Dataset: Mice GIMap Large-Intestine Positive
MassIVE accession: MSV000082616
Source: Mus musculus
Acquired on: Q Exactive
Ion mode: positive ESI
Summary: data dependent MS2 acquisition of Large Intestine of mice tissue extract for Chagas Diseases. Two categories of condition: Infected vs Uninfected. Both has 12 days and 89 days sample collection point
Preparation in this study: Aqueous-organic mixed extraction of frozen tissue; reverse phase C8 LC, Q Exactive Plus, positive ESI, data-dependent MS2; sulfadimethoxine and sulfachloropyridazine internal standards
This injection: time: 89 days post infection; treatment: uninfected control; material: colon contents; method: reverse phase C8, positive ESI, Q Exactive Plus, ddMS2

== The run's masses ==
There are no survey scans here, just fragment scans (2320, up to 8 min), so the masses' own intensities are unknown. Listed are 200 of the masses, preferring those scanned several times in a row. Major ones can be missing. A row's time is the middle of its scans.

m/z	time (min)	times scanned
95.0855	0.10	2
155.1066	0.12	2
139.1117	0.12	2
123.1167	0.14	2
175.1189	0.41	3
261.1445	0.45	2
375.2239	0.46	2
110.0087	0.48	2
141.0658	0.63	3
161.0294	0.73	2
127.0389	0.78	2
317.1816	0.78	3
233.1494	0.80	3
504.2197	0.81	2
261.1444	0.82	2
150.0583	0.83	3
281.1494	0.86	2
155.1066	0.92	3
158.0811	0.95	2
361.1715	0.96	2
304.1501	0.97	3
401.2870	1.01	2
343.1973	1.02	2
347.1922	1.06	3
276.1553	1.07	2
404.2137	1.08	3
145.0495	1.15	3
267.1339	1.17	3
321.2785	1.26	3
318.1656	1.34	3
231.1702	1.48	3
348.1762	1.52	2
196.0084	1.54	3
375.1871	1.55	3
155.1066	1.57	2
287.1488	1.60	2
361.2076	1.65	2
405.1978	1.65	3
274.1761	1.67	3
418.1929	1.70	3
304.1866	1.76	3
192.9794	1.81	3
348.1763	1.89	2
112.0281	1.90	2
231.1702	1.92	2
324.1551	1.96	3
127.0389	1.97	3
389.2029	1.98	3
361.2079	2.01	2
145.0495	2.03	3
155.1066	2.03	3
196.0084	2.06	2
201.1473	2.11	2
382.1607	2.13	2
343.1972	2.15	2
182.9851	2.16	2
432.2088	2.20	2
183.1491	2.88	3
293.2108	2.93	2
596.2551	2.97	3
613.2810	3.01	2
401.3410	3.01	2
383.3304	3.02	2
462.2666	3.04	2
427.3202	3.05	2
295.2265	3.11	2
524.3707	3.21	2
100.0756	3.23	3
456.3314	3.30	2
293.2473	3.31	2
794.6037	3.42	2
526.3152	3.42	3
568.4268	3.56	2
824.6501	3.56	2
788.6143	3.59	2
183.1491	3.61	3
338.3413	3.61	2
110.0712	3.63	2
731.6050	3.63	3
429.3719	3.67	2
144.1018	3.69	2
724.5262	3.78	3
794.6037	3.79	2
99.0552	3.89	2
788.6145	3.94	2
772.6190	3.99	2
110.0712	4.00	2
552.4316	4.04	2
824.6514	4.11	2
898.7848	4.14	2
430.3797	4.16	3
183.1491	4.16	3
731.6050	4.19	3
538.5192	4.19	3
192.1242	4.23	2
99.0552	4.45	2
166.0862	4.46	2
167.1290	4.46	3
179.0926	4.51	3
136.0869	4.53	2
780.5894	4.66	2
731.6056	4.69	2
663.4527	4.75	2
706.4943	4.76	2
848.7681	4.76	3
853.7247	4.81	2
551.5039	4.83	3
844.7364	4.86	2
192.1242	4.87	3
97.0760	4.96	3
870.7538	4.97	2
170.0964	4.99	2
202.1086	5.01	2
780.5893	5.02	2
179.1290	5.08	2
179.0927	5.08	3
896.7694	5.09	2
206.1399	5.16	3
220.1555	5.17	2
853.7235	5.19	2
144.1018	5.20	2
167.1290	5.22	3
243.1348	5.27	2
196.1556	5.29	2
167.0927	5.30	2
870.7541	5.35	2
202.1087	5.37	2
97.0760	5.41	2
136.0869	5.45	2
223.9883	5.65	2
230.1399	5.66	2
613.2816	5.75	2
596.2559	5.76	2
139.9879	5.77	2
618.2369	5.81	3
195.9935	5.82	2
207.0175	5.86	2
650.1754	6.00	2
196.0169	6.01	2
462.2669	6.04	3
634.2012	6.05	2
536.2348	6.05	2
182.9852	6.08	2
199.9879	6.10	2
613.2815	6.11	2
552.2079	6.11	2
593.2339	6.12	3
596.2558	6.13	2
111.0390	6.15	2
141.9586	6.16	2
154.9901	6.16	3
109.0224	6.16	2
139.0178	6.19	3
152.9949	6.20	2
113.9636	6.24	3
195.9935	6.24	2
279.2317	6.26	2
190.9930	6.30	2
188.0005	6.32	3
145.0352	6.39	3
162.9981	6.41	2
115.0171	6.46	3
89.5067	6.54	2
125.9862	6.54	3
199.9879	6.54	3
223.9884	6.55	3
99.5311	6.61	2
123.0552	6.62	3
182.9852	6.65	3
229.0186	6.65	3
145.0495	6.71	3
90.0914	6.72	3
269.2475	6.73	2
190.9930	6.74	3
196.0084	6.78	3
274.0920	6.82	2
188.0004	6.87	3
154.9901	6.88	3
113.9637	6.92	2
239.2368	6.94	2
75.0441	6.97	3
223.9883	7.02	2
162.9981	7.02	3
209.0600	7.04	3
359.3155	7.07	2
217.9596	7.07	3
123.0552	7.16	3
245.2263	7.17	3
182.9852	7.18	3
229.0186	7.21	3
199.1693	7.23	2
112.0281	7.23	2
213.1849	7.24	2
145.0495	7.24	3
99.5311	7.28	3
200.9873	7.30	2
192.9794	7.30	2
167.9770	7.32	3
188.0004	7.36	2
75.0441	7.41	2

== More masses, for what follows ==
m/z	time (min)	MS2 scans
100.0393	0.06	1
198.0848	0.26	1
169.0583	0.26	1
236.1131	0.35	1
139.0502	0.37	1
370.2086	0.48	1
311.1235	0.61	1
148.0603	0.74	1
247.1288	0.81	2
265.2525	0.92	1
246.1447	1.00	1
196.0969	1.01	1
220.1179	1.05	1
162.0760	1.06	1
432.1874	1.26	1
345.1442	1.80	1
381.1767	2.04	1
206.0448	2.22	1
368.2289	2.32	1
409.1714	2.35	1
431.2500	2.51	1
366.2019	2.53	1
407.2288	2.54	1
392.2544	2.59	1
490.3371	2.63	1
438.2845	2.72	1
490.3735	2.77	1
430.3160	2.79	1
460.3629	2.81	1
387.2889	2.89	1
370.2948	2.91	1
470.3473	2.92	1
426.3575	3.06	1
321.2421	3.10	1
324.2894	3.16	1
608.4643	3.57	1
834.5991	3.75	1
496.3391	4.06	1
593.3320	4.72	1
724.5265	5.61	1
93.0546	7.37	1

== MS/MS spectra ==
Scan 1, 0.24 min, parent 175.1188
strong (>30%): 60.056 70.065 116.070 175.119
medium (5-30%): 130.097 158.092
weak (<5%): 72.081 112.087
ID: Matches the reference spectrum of Arginine. Formula C6H14N4O2, ion [M+H]+, structure N=C(N)NCCCC(N)C(=O)O.
Peak assignments: 175.119: C6H15N4O2+ precursor; 158.092: C6H12N3O2+ (NH3 lost); 130.097: C5H12N3O+ (CH3NO lost); 116.070: C5H10NO2+ from *CCCC(N)C(=O)O; 112.087: C5H10N3+ (CH5NO2 lost); 72.081: C4H10N+; 70.065: C4H8N+

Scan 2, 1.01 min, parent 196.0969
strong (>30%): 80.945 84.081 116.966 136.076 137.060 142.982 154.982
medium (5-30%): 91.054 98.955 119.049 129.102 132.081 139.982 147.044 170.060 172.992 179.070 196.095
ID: Tentatively Tyrosine methyl ester, COC(=O)C(N)Cc1ccc(O)cc1 (C10H13NO3, [M+H]+). Much of the strong signal is not assigned to this ion.

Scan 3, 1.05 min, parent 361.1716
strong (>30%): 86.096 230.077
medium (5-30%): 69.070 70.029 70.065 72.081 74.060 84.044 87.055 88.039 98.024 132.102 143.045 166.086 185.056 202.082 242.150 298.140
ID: [M+H]+ of C14H24N4O7; a weak lead is Asn-Asp-Ile, CCC(C)C(NC(=O)C(CC(=O)O)NC(=O)C(N)CC(N)=O)C(=O)O or something close to it. Confidence 0.51. Likely class: Polypeptides.
Peak assignments: 298.140: C13H20N3O5+ (CH5NO2 lost); 242.150: C11H20N3O3+; 230.077: C8H12N3O5+; 202.082: C7H12N3O4+; 185.056: C7H9N2O4+; 166.086: C9H12NO2+; 143.045: C5H7N2O3+; 132.102: C6H14NO2+; 98.024: C4H4NO2+; 88.039: C3H6NO2+; 87.055: C3H7N2O+; 86.096: C5H12N+; 84.044: C4H6NO+; 74.060: C3H8NO+; 72.081: C4H10N+; 70.065: C4H8N+; 70.029: C3H4NO+; 69.070: C5H9+
Chance of each structure for C14H24N4O7 [M+H]+: Asn-Asp-Ile, CCC(C)C(NC(=O)C(CC(=O)O)NC(=O)C(N)CC(N)=O)C(=O)O: 0.26; Asn-Asp-Leu, CC(C)CC(NC(=O)C(CC(=O)O)NC(=O)C(N)CC(N)=O)C(=O)O: 0.05; none of these: 0.69

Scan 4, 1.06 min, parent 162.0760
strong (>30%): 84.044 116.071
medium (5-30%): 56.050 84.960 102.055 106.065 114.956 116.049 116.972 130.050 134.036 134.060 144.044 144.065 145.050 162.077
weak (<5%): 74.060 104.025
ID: Tentatively Glutamic acid gamma methyl ester, COC(=O)CCC(N)C(=O)O (C6H11NO4, [M+H]+). Confidence 0.67.
Peak assignments: 162.077: C6H12NO4+ precursor; 144.065: C6H10NO3+ (H2O lost); 130.050: C5H8NO3+ (CH4O lost); 116.071: C5H10NO2+ (CH2O2 lost); 102.055: C4H8NO2+ (C2H4O2 lost); 84.044: C4H6NO+ (C2H6O3 lost); 74.060: C3H8NO+ (C3H4O3 lost); 56.050: C3H6N+
Chance of each structure for C6H11NO4 [M+H]+: Glutamic acid gamma methyl ester, COC(=O)CCC(N)C(=O)O: 0.67; none of these: 0.33

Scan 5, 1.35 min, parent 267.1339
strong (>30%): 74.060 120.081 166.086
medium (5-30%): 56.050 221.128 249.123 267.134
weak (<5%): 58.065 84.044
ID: H-Thr-Phe-OH, C13H18N2O4, [M+H]+, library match (level 2). SMILES CC(O)C(N)C(=O)NC(Cc1ccccc1)C(=O)O.
Peak assignments: 267.134: C13H19N2O4+ precursor; 249.123: C13H17N2O3+ (H2O lost); 221.128: C12H17N2O2+ (CH2O2 lost); 166.086: C9H12NO2+ from *NC(Cc1ccccc1)C(=O)O; 120.081: C8H10N+ phenylalanine immonium; 84.044: C4H6NO+; 74.060: C3H8NO+; 58.065: C3H8N+; 56.050: C3H6N+

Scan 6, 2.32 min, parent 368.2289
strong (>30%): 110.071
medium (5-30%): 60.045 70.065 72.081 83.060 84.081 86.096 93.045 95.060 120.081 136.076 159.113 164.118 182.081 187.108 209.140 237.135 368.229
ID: [M+H]+ of C17H29N5O4; a weak lead is CC(C)CC(N)C(=O)NC(Cc1cnc[nH]1)C(=O)NC(C(=O)O)C(C)C or something close to it. Confidence 0.51.
Peak assignments: 368.229: C17H30N5O4+ precursor; 237.135: C11H17N4O2+; 209.140: C10H17N4O+; 187.108: C8H15N2O3+; 182.081: C9H12NO3+; 164.118: C9H14N3+; 159.113: C7H15N2O2+; 136.076: C8H10NO+; 120.081: C8H10N+; 110.071: C5H8N3+; 95.060: C5H7N2+; 93.045: C5H5N2+; 86.096: C5H12N+; 84.081: C5H10N+; 83.060: C4H7N2+; 72.081: C4H10N+; 70.065: C4H8N+; 60.045: C2H6NO+

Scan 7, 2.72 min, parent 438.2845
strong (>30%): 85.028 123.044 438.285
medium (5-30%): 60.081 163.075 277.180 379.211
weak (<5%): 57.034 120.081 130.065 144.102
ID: Level 3: CAR 17:4;O2 | C24H39NO6 | [M+H]+.
Peak assignments: 438.285: C24H40NO6+ precursor; 379.211: C21H31O6+ (C3H9N lost); 277.180: C17H25O3+; 163.075: C10H11O2+; 123.044: C7H7O2+; 85.028: C4H5O2+; 60.081: C3H10N+

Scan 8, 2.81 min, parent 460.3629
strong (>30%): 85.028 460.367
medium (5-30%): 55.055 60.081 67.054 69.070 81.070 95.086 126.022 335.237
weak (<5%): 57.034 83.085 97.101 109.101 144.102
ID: acylcarnitine; CAR 18:0;O2; C25H49NO6; [M+H]+.
Peak assignments: 460.367: C25H50NO6+ precursor; 109.101: C8H13+; 95.086: C7H11+; 85.028: C4H5O2+; 83.085: C6H11+; 81.070: C6H9+; 69.070: C5H9+; 67.054: C5H7+; 60.081: C3H10N+; 55.055: C4H7+

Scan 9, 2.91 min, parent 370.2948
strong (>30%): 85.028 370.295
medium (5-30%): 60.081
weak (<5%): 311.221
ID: [M+H]+ of CAR 14:1, C21H39NO4 (rule-based lipid annotation).
Peak assignments: 370.295: C21H40NO4+ precursor; 311.221: C18H31O4+ (C3H9N lost); 85.028: C4H5O2+; 60.081: C3H10N+

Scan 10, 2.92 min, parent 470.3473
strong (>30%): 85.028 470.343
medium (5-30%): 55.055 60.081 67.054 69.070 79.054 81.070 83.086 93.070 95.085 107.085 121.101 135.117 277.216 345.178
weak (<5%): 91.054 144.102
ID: CAR 19:2;O2, C26H47NO6, [M+H]+; acylcarnitine by its class-specific fragments.
Peak assignments: 470.343: C26H48NO6+ precursor; 277.216: C18H29O2+; 144.102: C7H14NO2+; 135.117: C10H15+; 121.101: C9H13+; 107.085: C8H11+; 95.085: C7H11+; 93.070: C7H9+; 91.054: C7H7+; 85.028: C4H5O2+; 83.086: C6H11+; 81.070: C6H9+; 79.054: C6H7+; 69.070: C5H9+; 67.054: C5H7+; 60.081: C3H10N+; 55.055: C4H7+

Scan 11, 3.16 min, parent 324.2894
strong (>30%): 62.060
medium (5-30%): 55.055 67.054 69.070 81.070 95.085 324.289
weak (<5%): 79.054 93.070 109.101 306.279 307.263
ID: Lipid NAE 18:2 (C20H37NO2, [M+H]+); chains and positions are not fixed. Confidence 0.99.
Peak assignments: 324.289: C20H38NO2+ precursor; 307.263: C20H35O2+ (NH3 lost); 109.101: C8H13+; 95.085: C7H11+; 81.070: C6H9+; 69.070: C5H9+; 67.054: C5H7+; 62.060: C2H8NO+; 55.055: C4H7+

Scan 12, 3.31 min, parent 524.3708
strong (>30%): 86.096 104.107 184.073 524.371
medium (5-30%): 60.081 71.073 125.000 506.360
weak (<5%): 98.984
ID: [M+H]+ of LPC 18:0, C26H54NO7P (rule-based lipid annotation).
Peak assignments: 524.371: C26H55NO7P+ precursor; 506.360: C26H53NO6P+ (H2O lost); 184.073: C5H15NO4P+; 125.000: C2H6O4P+; 104.107: C5H14NO+; 86.096: C5H12N+; 60.081: C3H10N+

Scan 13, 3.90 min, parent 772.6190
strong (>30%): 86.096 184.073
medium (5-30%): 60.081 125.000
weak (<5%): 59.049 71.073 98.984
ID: Lipid: PC O-36:2 (C44H86NO7P, [M+H]+).
Peak assignments: 184.073: C5H15NO4P+; 125.000: C2H6O4P+; 98.984: H4O4P+; 86.096: C5H12N+; 60.081: C3H10N+

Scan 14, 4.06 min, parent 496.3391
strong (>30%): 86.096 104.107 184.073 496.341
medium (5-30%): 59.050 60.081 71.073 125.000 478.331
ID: lysophosphatidylcholine; LPC 16:0; C24H50NO7P; [M+H]+.
Peak assignments: 496.341: C24H51NO7P+ precursor; 478.331: C24H49NO6P+ (H2O lost); 184.073: C5H15NO4P+; 125.000: C2H6O4P+; 104.107: C5H14NO+; 86.096: C5H12N+; 60.081: C3H10N+; 59.050: C3H7O+

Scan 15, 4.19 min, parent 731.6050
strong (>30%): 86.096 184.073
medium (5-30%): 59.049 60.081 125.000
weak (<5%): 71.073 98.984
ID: SM 36:1;O2, C41H83N2O6P, [M+H]+; sphingomyelin by its class-specific fragments. Sum composition; the individual chains are not resolved.
Peak assignments: 184.073: C5H15NO4P+; 125.000: C2H6O4P+; 86.096: C5H12N+; 60.081: C3H10N+; 59.049: C3H7O+

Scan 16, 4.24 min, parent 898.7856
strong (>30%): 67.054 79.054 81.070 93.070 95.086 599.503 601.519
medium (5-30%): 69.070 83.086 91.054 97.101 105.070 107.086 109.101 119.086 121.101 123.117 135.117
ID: Level 3: TG 54:5 | C57H100O6 | [M+NH4]+.
Peak assignments: 601.519: C39H69O4+; 599.503: C39H67O4+; 135.117: C10H15+; 123.117: C9H15+; 121.101: C9H13+; 119.086: C9H11+; 109.101: C8H13+; 107.086: C8H11+; 105.070: C8H9+; 97.101: C7H13+; 95.086: C7H11+; 93.070: C7H9+; 91.054: C7H7+; 83.086: C6H11+; 81.070: C6H9+; 79.054: C6H7+; 69.070: C5H9+; 67.054: C5H7+

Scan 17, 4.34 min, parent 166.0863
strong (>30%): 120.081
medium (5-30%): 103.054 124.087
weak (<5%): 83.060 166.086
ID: Level 3: C9H11NO2 | [M+H]+ | Phenylalanine or isomer | NC(Cc1ccccc1)C(=O)O.
Peak assignments: 166.086: C9H12NO2+ precursor; 120.081: C8H10N+ (CH2O2 lost); 103.054: C8H7+ (CH5NO2 lost)

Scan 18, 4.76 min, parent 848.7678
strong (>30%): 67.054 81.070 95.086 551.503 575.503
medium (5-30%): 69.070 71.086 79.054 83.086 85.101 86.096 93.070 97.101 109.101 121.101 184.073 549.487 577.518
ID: Lipid: TG 50:2 (C53H98O6, [M+NH4]+). Sum composition; the individual chains are not resolved.
Peak assignments: 577.518: C37H69O4+; 575.503: C37H67O4+; 551.503: C35H67O4+; 549.487: C35H65O4+; 121.101: C9H13+; 109.101: C8H13+; 97.101: C7H13+; 95.086: C7H11+; 93.070: C7H9+; 85.101: C6H13+; 83.086: C6H11+; 81.070: C6H9+; 79.054: C6H7+; 71.086: C5H11+; 69.070: C5H9+; 67.054: C5H7+

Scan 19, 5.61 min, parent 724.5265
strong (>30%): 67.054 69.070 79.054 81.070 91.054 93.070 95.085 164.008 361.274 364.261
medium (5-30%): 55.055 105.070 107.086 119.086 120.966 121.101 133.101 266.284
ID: Lipid PE O-36:5 (C41H74NO7P, [M+H]+); chains and positions are not fixed. Confidence 0.97.
Peak assignments: 364.261: C18H39NO4P+; 361.274: C23H37O3+; 266.284: C18H36N+; 133.101: C10H13+; 121.101: C9H13+; 119.086: C9H11+; 107.086: C8H11+; 105.070: C8H9+; 95.085: C7H11+; 93.070: C7H9+; 91.054: C7H7+; 81.070: C6H9+; 79.054: C6H7+; 69.070: C5H9+; 67.054: C5H7+; 55.055: C4H7+

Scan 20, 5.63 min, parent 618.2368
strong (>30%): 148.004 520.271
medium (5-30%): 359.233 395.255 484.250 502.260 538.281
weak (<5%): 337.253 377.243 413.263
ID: [M+Na]+ of C26H45NO10S2; a weak lead is 3-Sulfocholyltaurine, CC(CCC(=O)NCCS(=O)(=O)O)C1CCC2C3C(O)CC4CC(OS(=O)(=O)O)CCC4(C)C3CC(O)C12C or something close to it. Confidence 0.52.
Peak assignments: 538.281: C26H45NNaO7S+ (SO3 lost); 520.271: C26H43NNaO6S+ (H2O4S lost); 502.260: C25H42O8S+•; 484.250: C22H39NNaO9+; 148.004: C2H7NNaO3S+
Chance of each structure for C26H45NO10S2 [M+Na]+: 3-Sulfocholyltaurine, CC(CCC(=O)NCCS(=O)(=O)O)C1CCC2C3C(O)CC4CC(OS(=O)(=O)O)CCC4(C)C3CC(O)C12C: 0.11; CC(CCC(=O)NCCS(=O)(=O)O)C1CCC2C3C(OS(=O)(=O)O)CC4CC(O)CCC4(C)C3CC(O)C12C: 0.09; CC(CCC(=O)NCCS(=O)(=O)O)C1CCC2C3C(OS(=O)(=O)O)C(O)C4CC(O)CCC4(C)C3CCC12C: 0.07; none of these: 0.73

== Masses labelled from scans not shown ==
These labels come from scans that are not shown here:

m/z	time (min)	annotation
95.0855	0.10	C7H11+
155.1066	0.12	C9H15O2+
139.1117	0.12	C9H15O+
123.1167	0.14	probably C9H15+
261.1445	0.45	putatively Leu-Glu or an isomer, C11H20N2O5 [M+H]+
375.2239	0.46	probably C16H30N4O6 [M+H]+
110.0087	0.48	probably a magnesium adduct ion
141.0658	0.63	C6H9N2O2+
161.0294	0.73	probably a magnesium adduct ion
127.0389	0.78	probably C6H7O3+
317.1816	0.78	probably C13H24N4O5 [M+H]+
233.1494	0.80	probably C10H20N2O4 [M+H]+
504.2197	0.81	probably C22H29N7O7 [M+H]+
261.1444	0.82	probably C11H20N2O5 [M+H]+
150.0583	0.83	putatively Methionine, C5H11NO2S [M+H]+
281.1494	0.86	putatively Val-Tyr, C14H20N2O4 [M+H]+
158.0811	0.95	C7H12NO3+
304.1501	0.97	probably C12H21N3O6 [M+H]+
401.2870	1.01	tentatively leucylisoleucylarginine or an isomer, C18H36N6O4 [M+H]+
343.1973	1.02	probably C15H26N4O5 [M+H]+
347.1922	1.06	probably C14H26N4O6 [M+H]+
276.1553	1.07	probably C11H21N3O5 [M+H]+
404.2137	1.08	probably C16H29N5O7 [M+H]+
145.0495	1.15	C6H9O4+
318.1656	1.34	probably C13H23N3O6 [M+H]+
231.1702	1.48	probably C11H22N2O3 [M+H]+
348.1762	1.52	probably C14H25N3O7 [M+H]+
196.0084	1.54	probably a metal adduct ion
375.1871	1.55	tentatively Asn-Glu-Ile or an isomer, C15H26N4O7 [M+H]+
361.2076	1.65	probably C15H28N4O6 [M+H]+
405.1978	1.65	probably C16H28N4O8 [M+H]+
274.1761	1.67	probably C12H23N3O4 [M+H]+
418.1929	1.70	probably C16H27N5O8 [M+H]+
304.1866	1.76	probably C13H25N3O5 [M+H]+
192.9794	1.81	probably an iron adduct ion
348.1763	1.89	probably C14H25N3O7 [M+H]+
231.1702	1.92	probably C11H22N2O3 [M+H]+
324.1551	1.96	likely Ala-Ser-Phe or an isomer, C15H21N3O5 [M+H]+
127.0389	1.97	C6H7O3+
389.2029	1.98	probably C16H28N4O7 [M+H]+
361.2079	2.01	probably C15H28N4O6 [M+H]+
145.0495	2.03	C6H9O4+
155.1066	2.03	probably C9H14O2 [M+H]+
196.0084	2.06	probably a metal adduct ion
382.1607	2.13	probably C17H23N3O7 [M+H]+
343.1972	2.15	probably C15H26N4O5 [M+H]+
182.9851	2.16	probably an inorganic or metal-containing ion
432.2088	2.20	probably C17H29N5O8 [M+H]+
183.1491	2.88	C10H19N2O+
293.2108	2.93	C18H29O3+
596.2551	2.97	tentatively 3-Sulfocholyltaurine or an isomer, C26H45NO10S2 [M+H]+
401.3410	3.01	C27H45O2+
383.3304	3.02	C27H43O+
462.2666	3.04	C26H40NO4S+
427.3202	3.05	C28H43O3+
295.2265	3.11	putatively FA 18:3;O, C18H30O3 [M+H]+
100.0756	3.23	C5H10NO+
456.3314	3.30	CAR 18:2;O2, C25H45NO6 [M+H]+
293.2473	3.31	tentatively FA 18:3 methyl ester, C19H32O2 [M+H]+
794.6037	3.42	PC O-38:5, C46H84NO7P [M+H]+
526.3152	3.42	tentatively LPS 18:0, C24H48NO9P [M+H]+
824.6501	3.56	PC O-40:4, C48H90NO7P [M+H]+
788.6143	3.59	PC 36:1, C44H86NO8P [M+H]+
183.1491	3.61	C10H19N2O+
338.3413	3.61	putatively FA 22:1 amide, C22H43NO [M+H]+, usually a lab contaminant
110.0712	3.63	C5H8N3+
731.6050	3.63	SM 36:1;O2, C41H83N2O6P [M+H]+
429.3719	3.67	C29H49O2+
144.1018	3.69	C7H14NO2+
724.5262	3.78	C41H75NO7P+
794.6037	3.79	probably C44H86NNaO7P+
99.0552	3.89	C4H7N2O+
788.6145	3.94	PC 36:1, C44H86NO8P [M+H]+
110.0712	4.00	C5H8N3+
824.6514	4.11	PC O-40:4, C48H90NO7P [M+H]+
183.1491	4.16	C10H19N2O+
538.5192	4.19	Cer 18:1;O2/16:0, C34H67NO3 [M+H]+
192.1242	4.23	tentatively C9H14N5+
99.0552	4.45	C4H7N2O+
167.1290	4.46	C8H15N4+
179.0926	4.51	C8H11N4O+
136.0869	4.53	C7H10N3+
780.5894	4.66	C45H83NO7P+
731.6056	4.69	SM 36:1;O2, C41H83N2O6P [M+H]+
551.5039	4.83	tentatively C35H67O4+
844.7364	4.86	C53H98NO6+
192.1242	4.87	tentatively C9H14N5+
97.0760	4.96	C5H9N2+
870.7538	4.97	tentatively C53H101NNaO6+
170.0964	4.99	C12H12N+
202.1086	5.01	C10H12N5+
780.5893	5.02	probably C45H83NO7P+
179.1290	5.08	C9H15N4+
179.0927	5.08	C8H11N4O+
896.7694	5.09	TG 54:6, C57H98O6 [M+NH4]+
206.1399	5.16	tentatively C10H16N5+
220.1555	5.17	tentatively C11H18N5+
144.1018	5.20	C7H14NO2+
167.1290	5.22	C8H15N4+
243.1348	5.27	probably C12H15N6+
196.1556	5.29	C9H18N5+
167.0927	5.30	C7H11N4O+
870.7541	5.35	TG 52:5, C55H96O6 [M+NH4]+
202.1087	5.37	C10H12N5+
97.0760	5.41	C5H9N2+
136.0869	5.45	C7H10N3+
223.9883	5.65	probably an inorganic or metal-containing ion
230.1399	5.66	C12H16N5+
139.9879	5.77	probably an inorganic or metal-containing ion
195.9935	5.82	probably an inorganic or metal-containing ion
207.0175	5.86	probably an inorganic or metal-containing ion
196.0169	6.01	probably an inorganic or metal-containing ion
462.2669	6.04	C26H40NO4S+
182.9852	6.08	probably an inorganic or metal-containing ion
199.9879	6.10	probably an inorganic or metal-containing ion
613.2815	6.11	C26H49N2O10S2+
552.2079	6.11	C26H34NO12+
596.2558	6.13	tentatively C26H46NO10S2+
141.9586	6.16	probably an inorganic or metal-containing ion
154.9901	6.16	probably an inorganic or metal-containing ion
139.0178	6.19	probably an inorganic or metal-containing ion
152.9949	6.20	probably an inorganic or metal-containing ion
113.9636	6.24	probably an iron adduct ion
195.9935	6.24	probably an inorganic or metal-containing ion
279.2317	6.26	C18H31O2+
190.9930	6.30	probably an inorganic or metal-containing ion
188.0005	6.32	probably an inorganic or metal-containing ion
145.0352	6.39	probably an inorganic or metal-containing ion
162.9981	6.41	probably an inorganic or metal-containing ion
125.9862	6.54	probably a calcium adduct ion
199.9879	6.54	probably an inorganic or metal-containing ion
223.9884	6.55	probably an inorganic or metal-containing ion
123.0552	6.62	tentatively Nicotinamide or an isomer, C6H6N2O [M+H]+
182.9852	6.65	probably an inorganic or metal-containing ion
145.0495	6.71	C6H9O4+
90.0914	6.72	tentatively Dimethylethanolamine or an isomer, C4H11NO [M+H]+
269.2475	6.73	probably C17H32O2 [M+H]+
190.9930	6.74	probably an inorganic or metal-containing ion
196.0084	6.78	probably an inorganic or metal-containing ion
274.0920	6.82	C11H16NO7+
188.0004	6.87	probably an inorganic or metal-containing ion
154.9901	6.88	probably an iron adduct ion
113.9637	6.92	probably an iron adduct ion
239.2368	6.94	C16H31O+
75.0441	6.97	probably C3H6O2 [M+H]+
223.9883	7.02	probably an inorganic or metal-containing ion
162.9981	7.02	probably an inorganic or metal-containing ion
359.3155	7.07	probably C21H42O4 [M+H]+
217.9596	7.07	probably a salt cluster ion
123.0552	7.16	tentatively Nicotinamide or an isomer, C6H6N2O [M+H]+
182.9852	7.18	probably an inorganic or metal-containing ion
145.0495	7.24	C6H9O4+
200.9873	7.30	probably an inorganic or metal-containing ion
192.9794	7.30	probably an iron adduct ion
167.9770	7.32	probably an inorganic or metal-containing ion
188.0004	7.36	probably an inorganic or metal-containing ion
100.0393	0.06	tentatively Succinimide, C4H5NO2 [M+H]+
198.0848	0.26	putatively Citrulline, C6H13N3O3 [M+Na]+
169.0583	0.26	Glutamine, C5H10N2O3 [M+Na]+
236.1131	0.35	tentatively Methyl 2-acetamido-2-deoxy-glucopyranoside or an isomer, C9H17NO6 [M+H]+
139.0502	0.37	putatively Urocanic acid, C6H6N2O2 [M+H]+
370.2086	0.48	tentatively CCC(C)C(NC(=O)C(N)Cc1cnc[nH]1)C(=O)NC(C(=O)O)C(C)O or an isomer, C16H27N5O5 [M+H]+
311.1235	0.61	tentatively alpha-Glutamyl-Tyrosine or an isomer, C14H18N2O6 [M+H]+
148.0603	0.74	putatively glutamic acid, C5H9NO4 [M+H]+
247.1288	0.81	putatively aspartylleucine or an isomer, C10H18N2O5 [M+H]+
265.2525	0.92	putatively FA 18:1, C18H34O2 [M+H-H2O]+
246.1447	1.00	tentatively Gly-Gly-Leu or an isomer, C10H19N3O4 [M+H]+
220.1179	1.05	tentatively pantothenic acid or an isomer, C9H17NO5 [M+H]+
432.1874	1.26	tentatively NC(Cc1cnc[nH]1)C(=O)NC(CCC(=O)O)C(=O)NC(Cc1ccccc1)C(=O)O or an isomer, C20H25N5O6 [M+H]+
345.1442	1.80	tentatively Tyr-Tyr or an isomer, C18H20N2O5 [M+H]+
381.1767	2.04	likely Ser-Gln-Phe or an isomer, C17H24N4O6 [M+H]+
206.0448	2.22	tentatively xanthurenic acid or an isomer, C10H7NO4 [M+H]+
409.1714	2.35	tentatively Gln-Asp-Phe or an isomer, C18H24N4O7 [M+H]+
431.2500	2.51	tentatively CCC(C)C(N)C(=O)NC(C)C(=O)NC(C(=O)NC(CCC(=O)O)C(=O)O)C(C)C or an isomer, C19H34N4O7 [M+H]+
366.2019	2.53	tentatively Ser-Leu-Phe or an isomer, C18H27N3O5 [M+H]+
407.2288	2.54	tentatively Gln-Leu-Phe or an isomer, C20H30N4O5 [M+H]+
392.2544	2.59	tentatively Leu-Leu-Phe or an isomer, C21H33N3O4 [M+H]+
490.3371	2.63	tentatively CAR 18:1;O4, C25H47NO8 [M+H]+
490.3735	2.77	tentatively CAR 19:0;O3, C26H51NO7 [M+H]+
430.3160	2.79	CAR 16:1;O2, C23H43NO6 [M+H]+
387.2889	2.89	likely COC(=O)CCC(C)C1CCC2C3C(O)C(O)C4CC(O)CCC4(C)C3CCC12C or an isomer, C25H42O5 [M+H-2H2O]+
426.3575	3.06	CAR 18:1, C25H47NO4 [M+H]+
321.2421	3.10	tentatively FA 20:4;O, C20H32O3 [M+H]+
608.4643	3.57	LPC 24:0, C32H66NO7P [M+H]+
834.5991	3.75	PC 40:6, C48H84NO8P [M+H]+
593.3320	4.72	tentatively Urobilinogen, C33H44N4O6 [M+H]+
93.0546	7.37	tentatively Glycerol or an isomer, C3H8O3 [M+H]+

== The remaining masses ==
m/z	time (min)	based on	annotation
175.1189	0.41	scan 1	putatively Arginine, C6H14N4O2 [M+H]+
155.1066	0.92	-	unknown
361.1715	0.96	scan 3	tentatively Asn-Asp-Ile or an isomer, C14H24N4O7 [M+H]+
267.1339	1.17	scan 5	putatively H-Thr-Phe-OH, C13H18N2O4 [M+H]+
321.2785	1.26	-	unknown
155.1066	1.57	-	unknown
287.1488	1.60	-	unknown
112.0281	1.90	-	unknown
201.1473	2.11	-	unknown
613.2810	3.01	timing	probably [M+NH4]+ of the molecule that gives 596.2551 (tentatively 3-Sulfocholyltaurine or an isomer)
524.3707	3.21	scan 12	LPC 18:0, C26H54NO7P [M+H]+
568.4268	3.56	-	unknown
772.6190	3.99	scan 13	PC O-36:2, C44H86NO7P [M+H]+
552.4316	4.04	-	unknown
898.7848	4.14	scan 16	TG 54:5, C57H100O6 [M+NH4]+
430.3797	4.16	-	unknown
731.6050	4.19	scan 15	SM 36:1;O2, C41H83N2O6P [M+H]+
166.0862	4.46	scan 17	tentatively Phenylalanine or an isomer, C9H11NO2 [M+H]+
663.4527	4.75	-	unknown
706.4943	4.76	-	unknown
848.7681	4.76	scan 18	TG 50:2, C53H98O6 [M+NH4]+
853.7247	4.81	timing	probably [M+Na]+ of the molecule that gives 848.7681 (TG 50:2)
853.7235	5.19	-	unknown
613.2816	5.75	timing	probably [M+NH4]+ of the molecule that gives 618.2369 (tentatively 3-Sulfocholyltaurine or an isomer)
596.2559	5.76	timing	probably [M+H]+ of the molecule that gives 618.2369 (tentatively 3-Sulfocholyltaurine or an isomer)
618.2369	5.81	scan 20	tentatively 3-Sulfocholyltaurine or an isomer, C26H45NO10S2 [M+Na]+
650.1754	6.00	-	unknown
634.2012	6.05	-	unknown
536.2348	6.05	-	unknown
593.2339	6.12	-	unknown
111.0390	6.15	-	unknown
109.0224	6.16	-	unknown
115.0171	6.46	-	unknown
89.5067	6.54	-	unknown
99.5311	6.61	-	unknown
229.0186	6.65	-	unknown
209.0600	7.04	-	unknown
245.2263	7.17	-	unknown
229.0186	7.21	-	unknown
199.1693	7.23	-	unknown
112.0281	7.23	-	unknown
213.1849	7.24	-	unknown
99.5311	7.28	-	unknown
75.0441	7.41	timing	probably [M+H-H2O]+ of the molecule that gives 93.0546 (tentatively Glycerol or an isomer)
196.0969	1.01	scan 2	tentatively Tyrosine methyl ester, C10H13NO3 [M+H]+ (the spectrum may be mixed)
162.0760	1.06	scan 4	tentatively Glutamic acid gamma methyl ester, C6H11NO4 [M+H]+
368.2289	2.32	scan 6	tentatively CC(C)CC(N)C(=O)NC(Cc1cnc[nH]1)C(=O)NC(C(=O)O)C(C)C or an isomer, C17H29N5O4 [M+H]+
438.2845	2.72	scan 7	CAR 17:4;O2, C24H39NO6 [M+H]+
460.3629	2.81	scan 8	CAR 18:0;O2, C25H49NO6 [M+H]+
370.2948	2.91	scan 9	CAR 14:1, C21H39NO4 [M+H]+
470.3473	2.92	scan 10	CAR 19:2;O2, C26H47NO6 [M+H]+
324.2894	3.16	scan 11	NAE 18:2, C20H37NO2 [M+H]+
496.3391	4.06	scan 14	LPC 16:0, C24H50NO7P [M+H]+
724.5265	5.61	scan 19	PE O-36:5, C41H74NO7P [M+H]+

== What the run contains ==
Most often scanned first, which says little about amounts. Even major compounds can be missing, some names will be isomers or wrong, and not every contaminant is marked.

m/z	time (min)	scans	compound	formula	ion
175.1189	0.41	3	putatively Arginine	C6H14N4O2	[M+H]+
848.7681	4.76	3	TG 50:2	C53H98O6	[M+NH4]+
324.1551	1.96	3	likely Ala-Ser-Phe or an isomer	C15H21N3O5	[M+H]+
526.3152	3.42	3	tentatively LPS 18:0	C24H48NO9P	[M+H]+
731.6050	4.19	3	SM 36:1;O2	C41H83N2O6P	[M+H]+
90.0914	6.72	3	tentatively Dimethylethanolamine or an isomer	C4H11NO	[M+H]+
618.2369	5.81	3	tentatively 3-Sulfocholyltaurine or an isomer	C26H45NO10S2	[M+Na]+
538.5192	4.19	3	Cer 18:1;O2/16:0	C34H67NO3	[M+H]+
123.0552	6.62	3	tentatively Nicotinamide or an isomer	C6H6N2O	[M+H]+
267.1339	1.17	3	putatively H-Thr-Phe-OH	C13H18N2O4	[M+H]+
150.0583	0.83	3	putatively Methionine	C5H11NO2S	[M+H]+
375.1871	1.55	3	tentatively Asn-Glu-Ile or an isomer	C15H26N4O7	[M+H]+
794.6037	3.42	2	PC O-38:5	C46H84NO7P	[M+H]+
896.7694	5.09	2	TG 54:6	C57H98O6	[M+NH4]+
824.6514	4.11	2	PC O-40:4	C48H90NO7P	[M+H]+
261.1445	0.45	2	putatively Leu-Glu or an isomer	C11H20N2O5	[M+H]+
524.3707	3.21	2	LPC 18:0	C26H54NO7P	[M+H]+
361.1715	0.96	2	tentatively Asn-Asp-Ile or an isomer	C14H24N4O7	[M+H]+
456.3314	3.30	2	CAR 18:2;O2	C25H45NO6	[M+H]+
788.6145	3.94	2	PC 36:1	C44H86NO8P	[M+H]+
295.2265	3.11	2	putatively FA 18:3;O	C18H30O3	[M+H]+
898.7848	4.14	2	TG 54:5	C57H100O6	[M+NH4]+
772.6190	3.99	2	PC O-36:2	C44H86NO7P	[M+H]+
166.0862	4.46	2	tentatively Phenylalanine or an isomer	C9H11NO2	[M+H]+
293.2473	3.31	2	tentatively FA 18:3 methyl ester	C19H32O2	[M+H]+
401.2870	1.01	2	tentatively leucylisoleucylarginine or an isomer	C18H36N6O4	[M+H]+
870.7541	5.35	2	TG 52:5	C55H96O6	[M+NH4]+
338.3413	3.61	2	putatively FA 22:1 amide, usually a lab contaminant	C22H43NO	[M+H]+
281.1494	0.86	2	putatively Val-Tyr	C14H20N2O4	[M+H]+
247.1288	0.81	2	putatively aspartylleucine or an isomer	C10H18N2O5	[M+H]+
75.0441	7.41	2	tentatively Glycerol or an isomer	C3H8O3	probably [M+H-H2O]+
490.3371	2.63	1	tentatively CAR 18:1;O4	C25H47NO8	[M+H]+
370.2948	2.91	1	CAR 14:1	C21H39NO4	[M+H]+
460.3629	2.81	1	CAR 18:0;O2	C25H49NO6	[M+H]+
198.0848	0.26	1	putatively Citrulline	C6H13N3O3	[M+Na]+
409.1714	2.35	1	tentatively Gln-Asp-Phe or an isomer	C18H24N4O7	[M+H]+
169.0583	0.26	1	Glutamine	C5H10N2O3	[M+Na]+
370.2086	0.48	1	tentatively CCC(C)C(NC(=O)C(N)Cc1cnc[nH]1)C(=O)NC(C(=O)O)C(C)O or an isomer	C16H27N5O5	[M+H]+
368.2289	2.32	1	tentatively CC(C)CC(N)C(=O)NC(Cc1cnc[nH]1)C(=O)NC(C(=O)O)C(C)C or an isomer	C17H29N5O4	[M+H]+
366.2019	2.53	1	tentatively Ser-Leu-Phe or an isomer	C18H27N3O5	[M+H]+
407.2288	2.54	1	tentatively Gln-Leu-Phe or an isomer	C20H30N4O5	[M+H]+
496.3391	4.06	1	LPC 16:0	C24H50NO7P	[M+H]+
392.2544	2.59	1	tentatively Leu-Leu-Phe or an isomer	C21H33N3O4	[M+H]+
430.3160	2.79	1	CAR 16:1;O2	C23H43NO6	[M+H]+
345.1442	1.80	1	tentatively Tyr-Tyr or an isomer	C18H20N2O5	[M+H]+
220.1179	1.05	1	tentatively pantothenic acid or an isomer	C9H17NO5	[M+H]+
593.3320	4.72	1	tentatively Urobilinogen	C33H44N4O6	[M+H]+
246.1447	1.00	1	tentatively Gly-Gly-Leu or an isomer	C10H19N3O4	[M+H]+
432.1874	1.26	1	tentatively NC(Cc1cnc[nH]1)C(=O)NC(CCC(=O)O)C(=O)NC(Cc1ccccc1)C(=O)O or an isomer	C20H25N5O6	[M+H]+
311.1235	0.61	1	tentatively alpha-Glutamyl-Tyrosine or an isomer	C14H18N2O6	[M+H]+
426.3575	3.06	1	CAR 18:1	C25H47NO4	[M+H]+
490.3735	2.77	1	tentatively CAR 19:0;O3	C26H51NO7	[M+H]+
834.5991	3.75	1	PC 40:6	C48H84NO8P	[M+H]+
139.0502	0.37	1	putatively Urocanic acid	C6H6N2O2	[M+H]+
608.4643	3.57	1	LPC 24:0	C32H66NO7P	[M+H]+
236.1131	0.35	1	tentatively Methyl 2-acetamido-2-deoxy-glucopyranoside or an isomer	C9H17NO6	[M+H]+
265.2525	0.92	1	putatively FA 18:1	C18H34O2	[M+H-H2O]+
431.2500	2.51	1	tentatively CCC(C)C(N)C(=O)NC(C)C(=O)NC(C(=O)NC(CCC(=O)O)C(=O)O)C(C)C or an isomer	C19H34N4O7	[M+H]+
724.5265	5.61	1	PE O-36:5	C41H74NO7P	[M+H]+
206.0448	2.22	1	tentatively xanthurenic acid or an isomer	C10H7NO4	[M+H]+
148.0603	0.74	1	putatively glutamic acid	C5H9NO4	[M+H]+
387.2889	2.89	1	likely COC(=O)CCC(C)C1CCC2C3C(O)C(O)C4CC(O)CCC4(C)C3CCC12C or an isomer	C25H42O5	[M+H-2H2O]+
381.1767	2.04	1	likely Ser-Gln-Phe or an isomer	C17H24N4O6	[M+H]+
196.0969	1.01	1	tentatively Tyrosine methyl ester (the spectrum may be mixed)	C10H13NO3	[M+H]+
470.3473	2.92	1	CAR 19:2;O2	C26H47NO6	[M+H]+
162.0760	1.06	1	tentatively Glutamic acid gamma methyl ester	C6H11NO4	[M+H]+
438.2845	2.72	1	CAR 17:4;O2	C24H39NO6	[M+H]+
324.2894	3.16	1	NAE 18:2	C20H37NO2	[M+H]+
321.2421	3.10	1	tentatively FA 20:4;O	C20H32O3	[M+H]+
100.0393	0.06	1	tentatively Succinimide	C4H5NO2	[M+H]+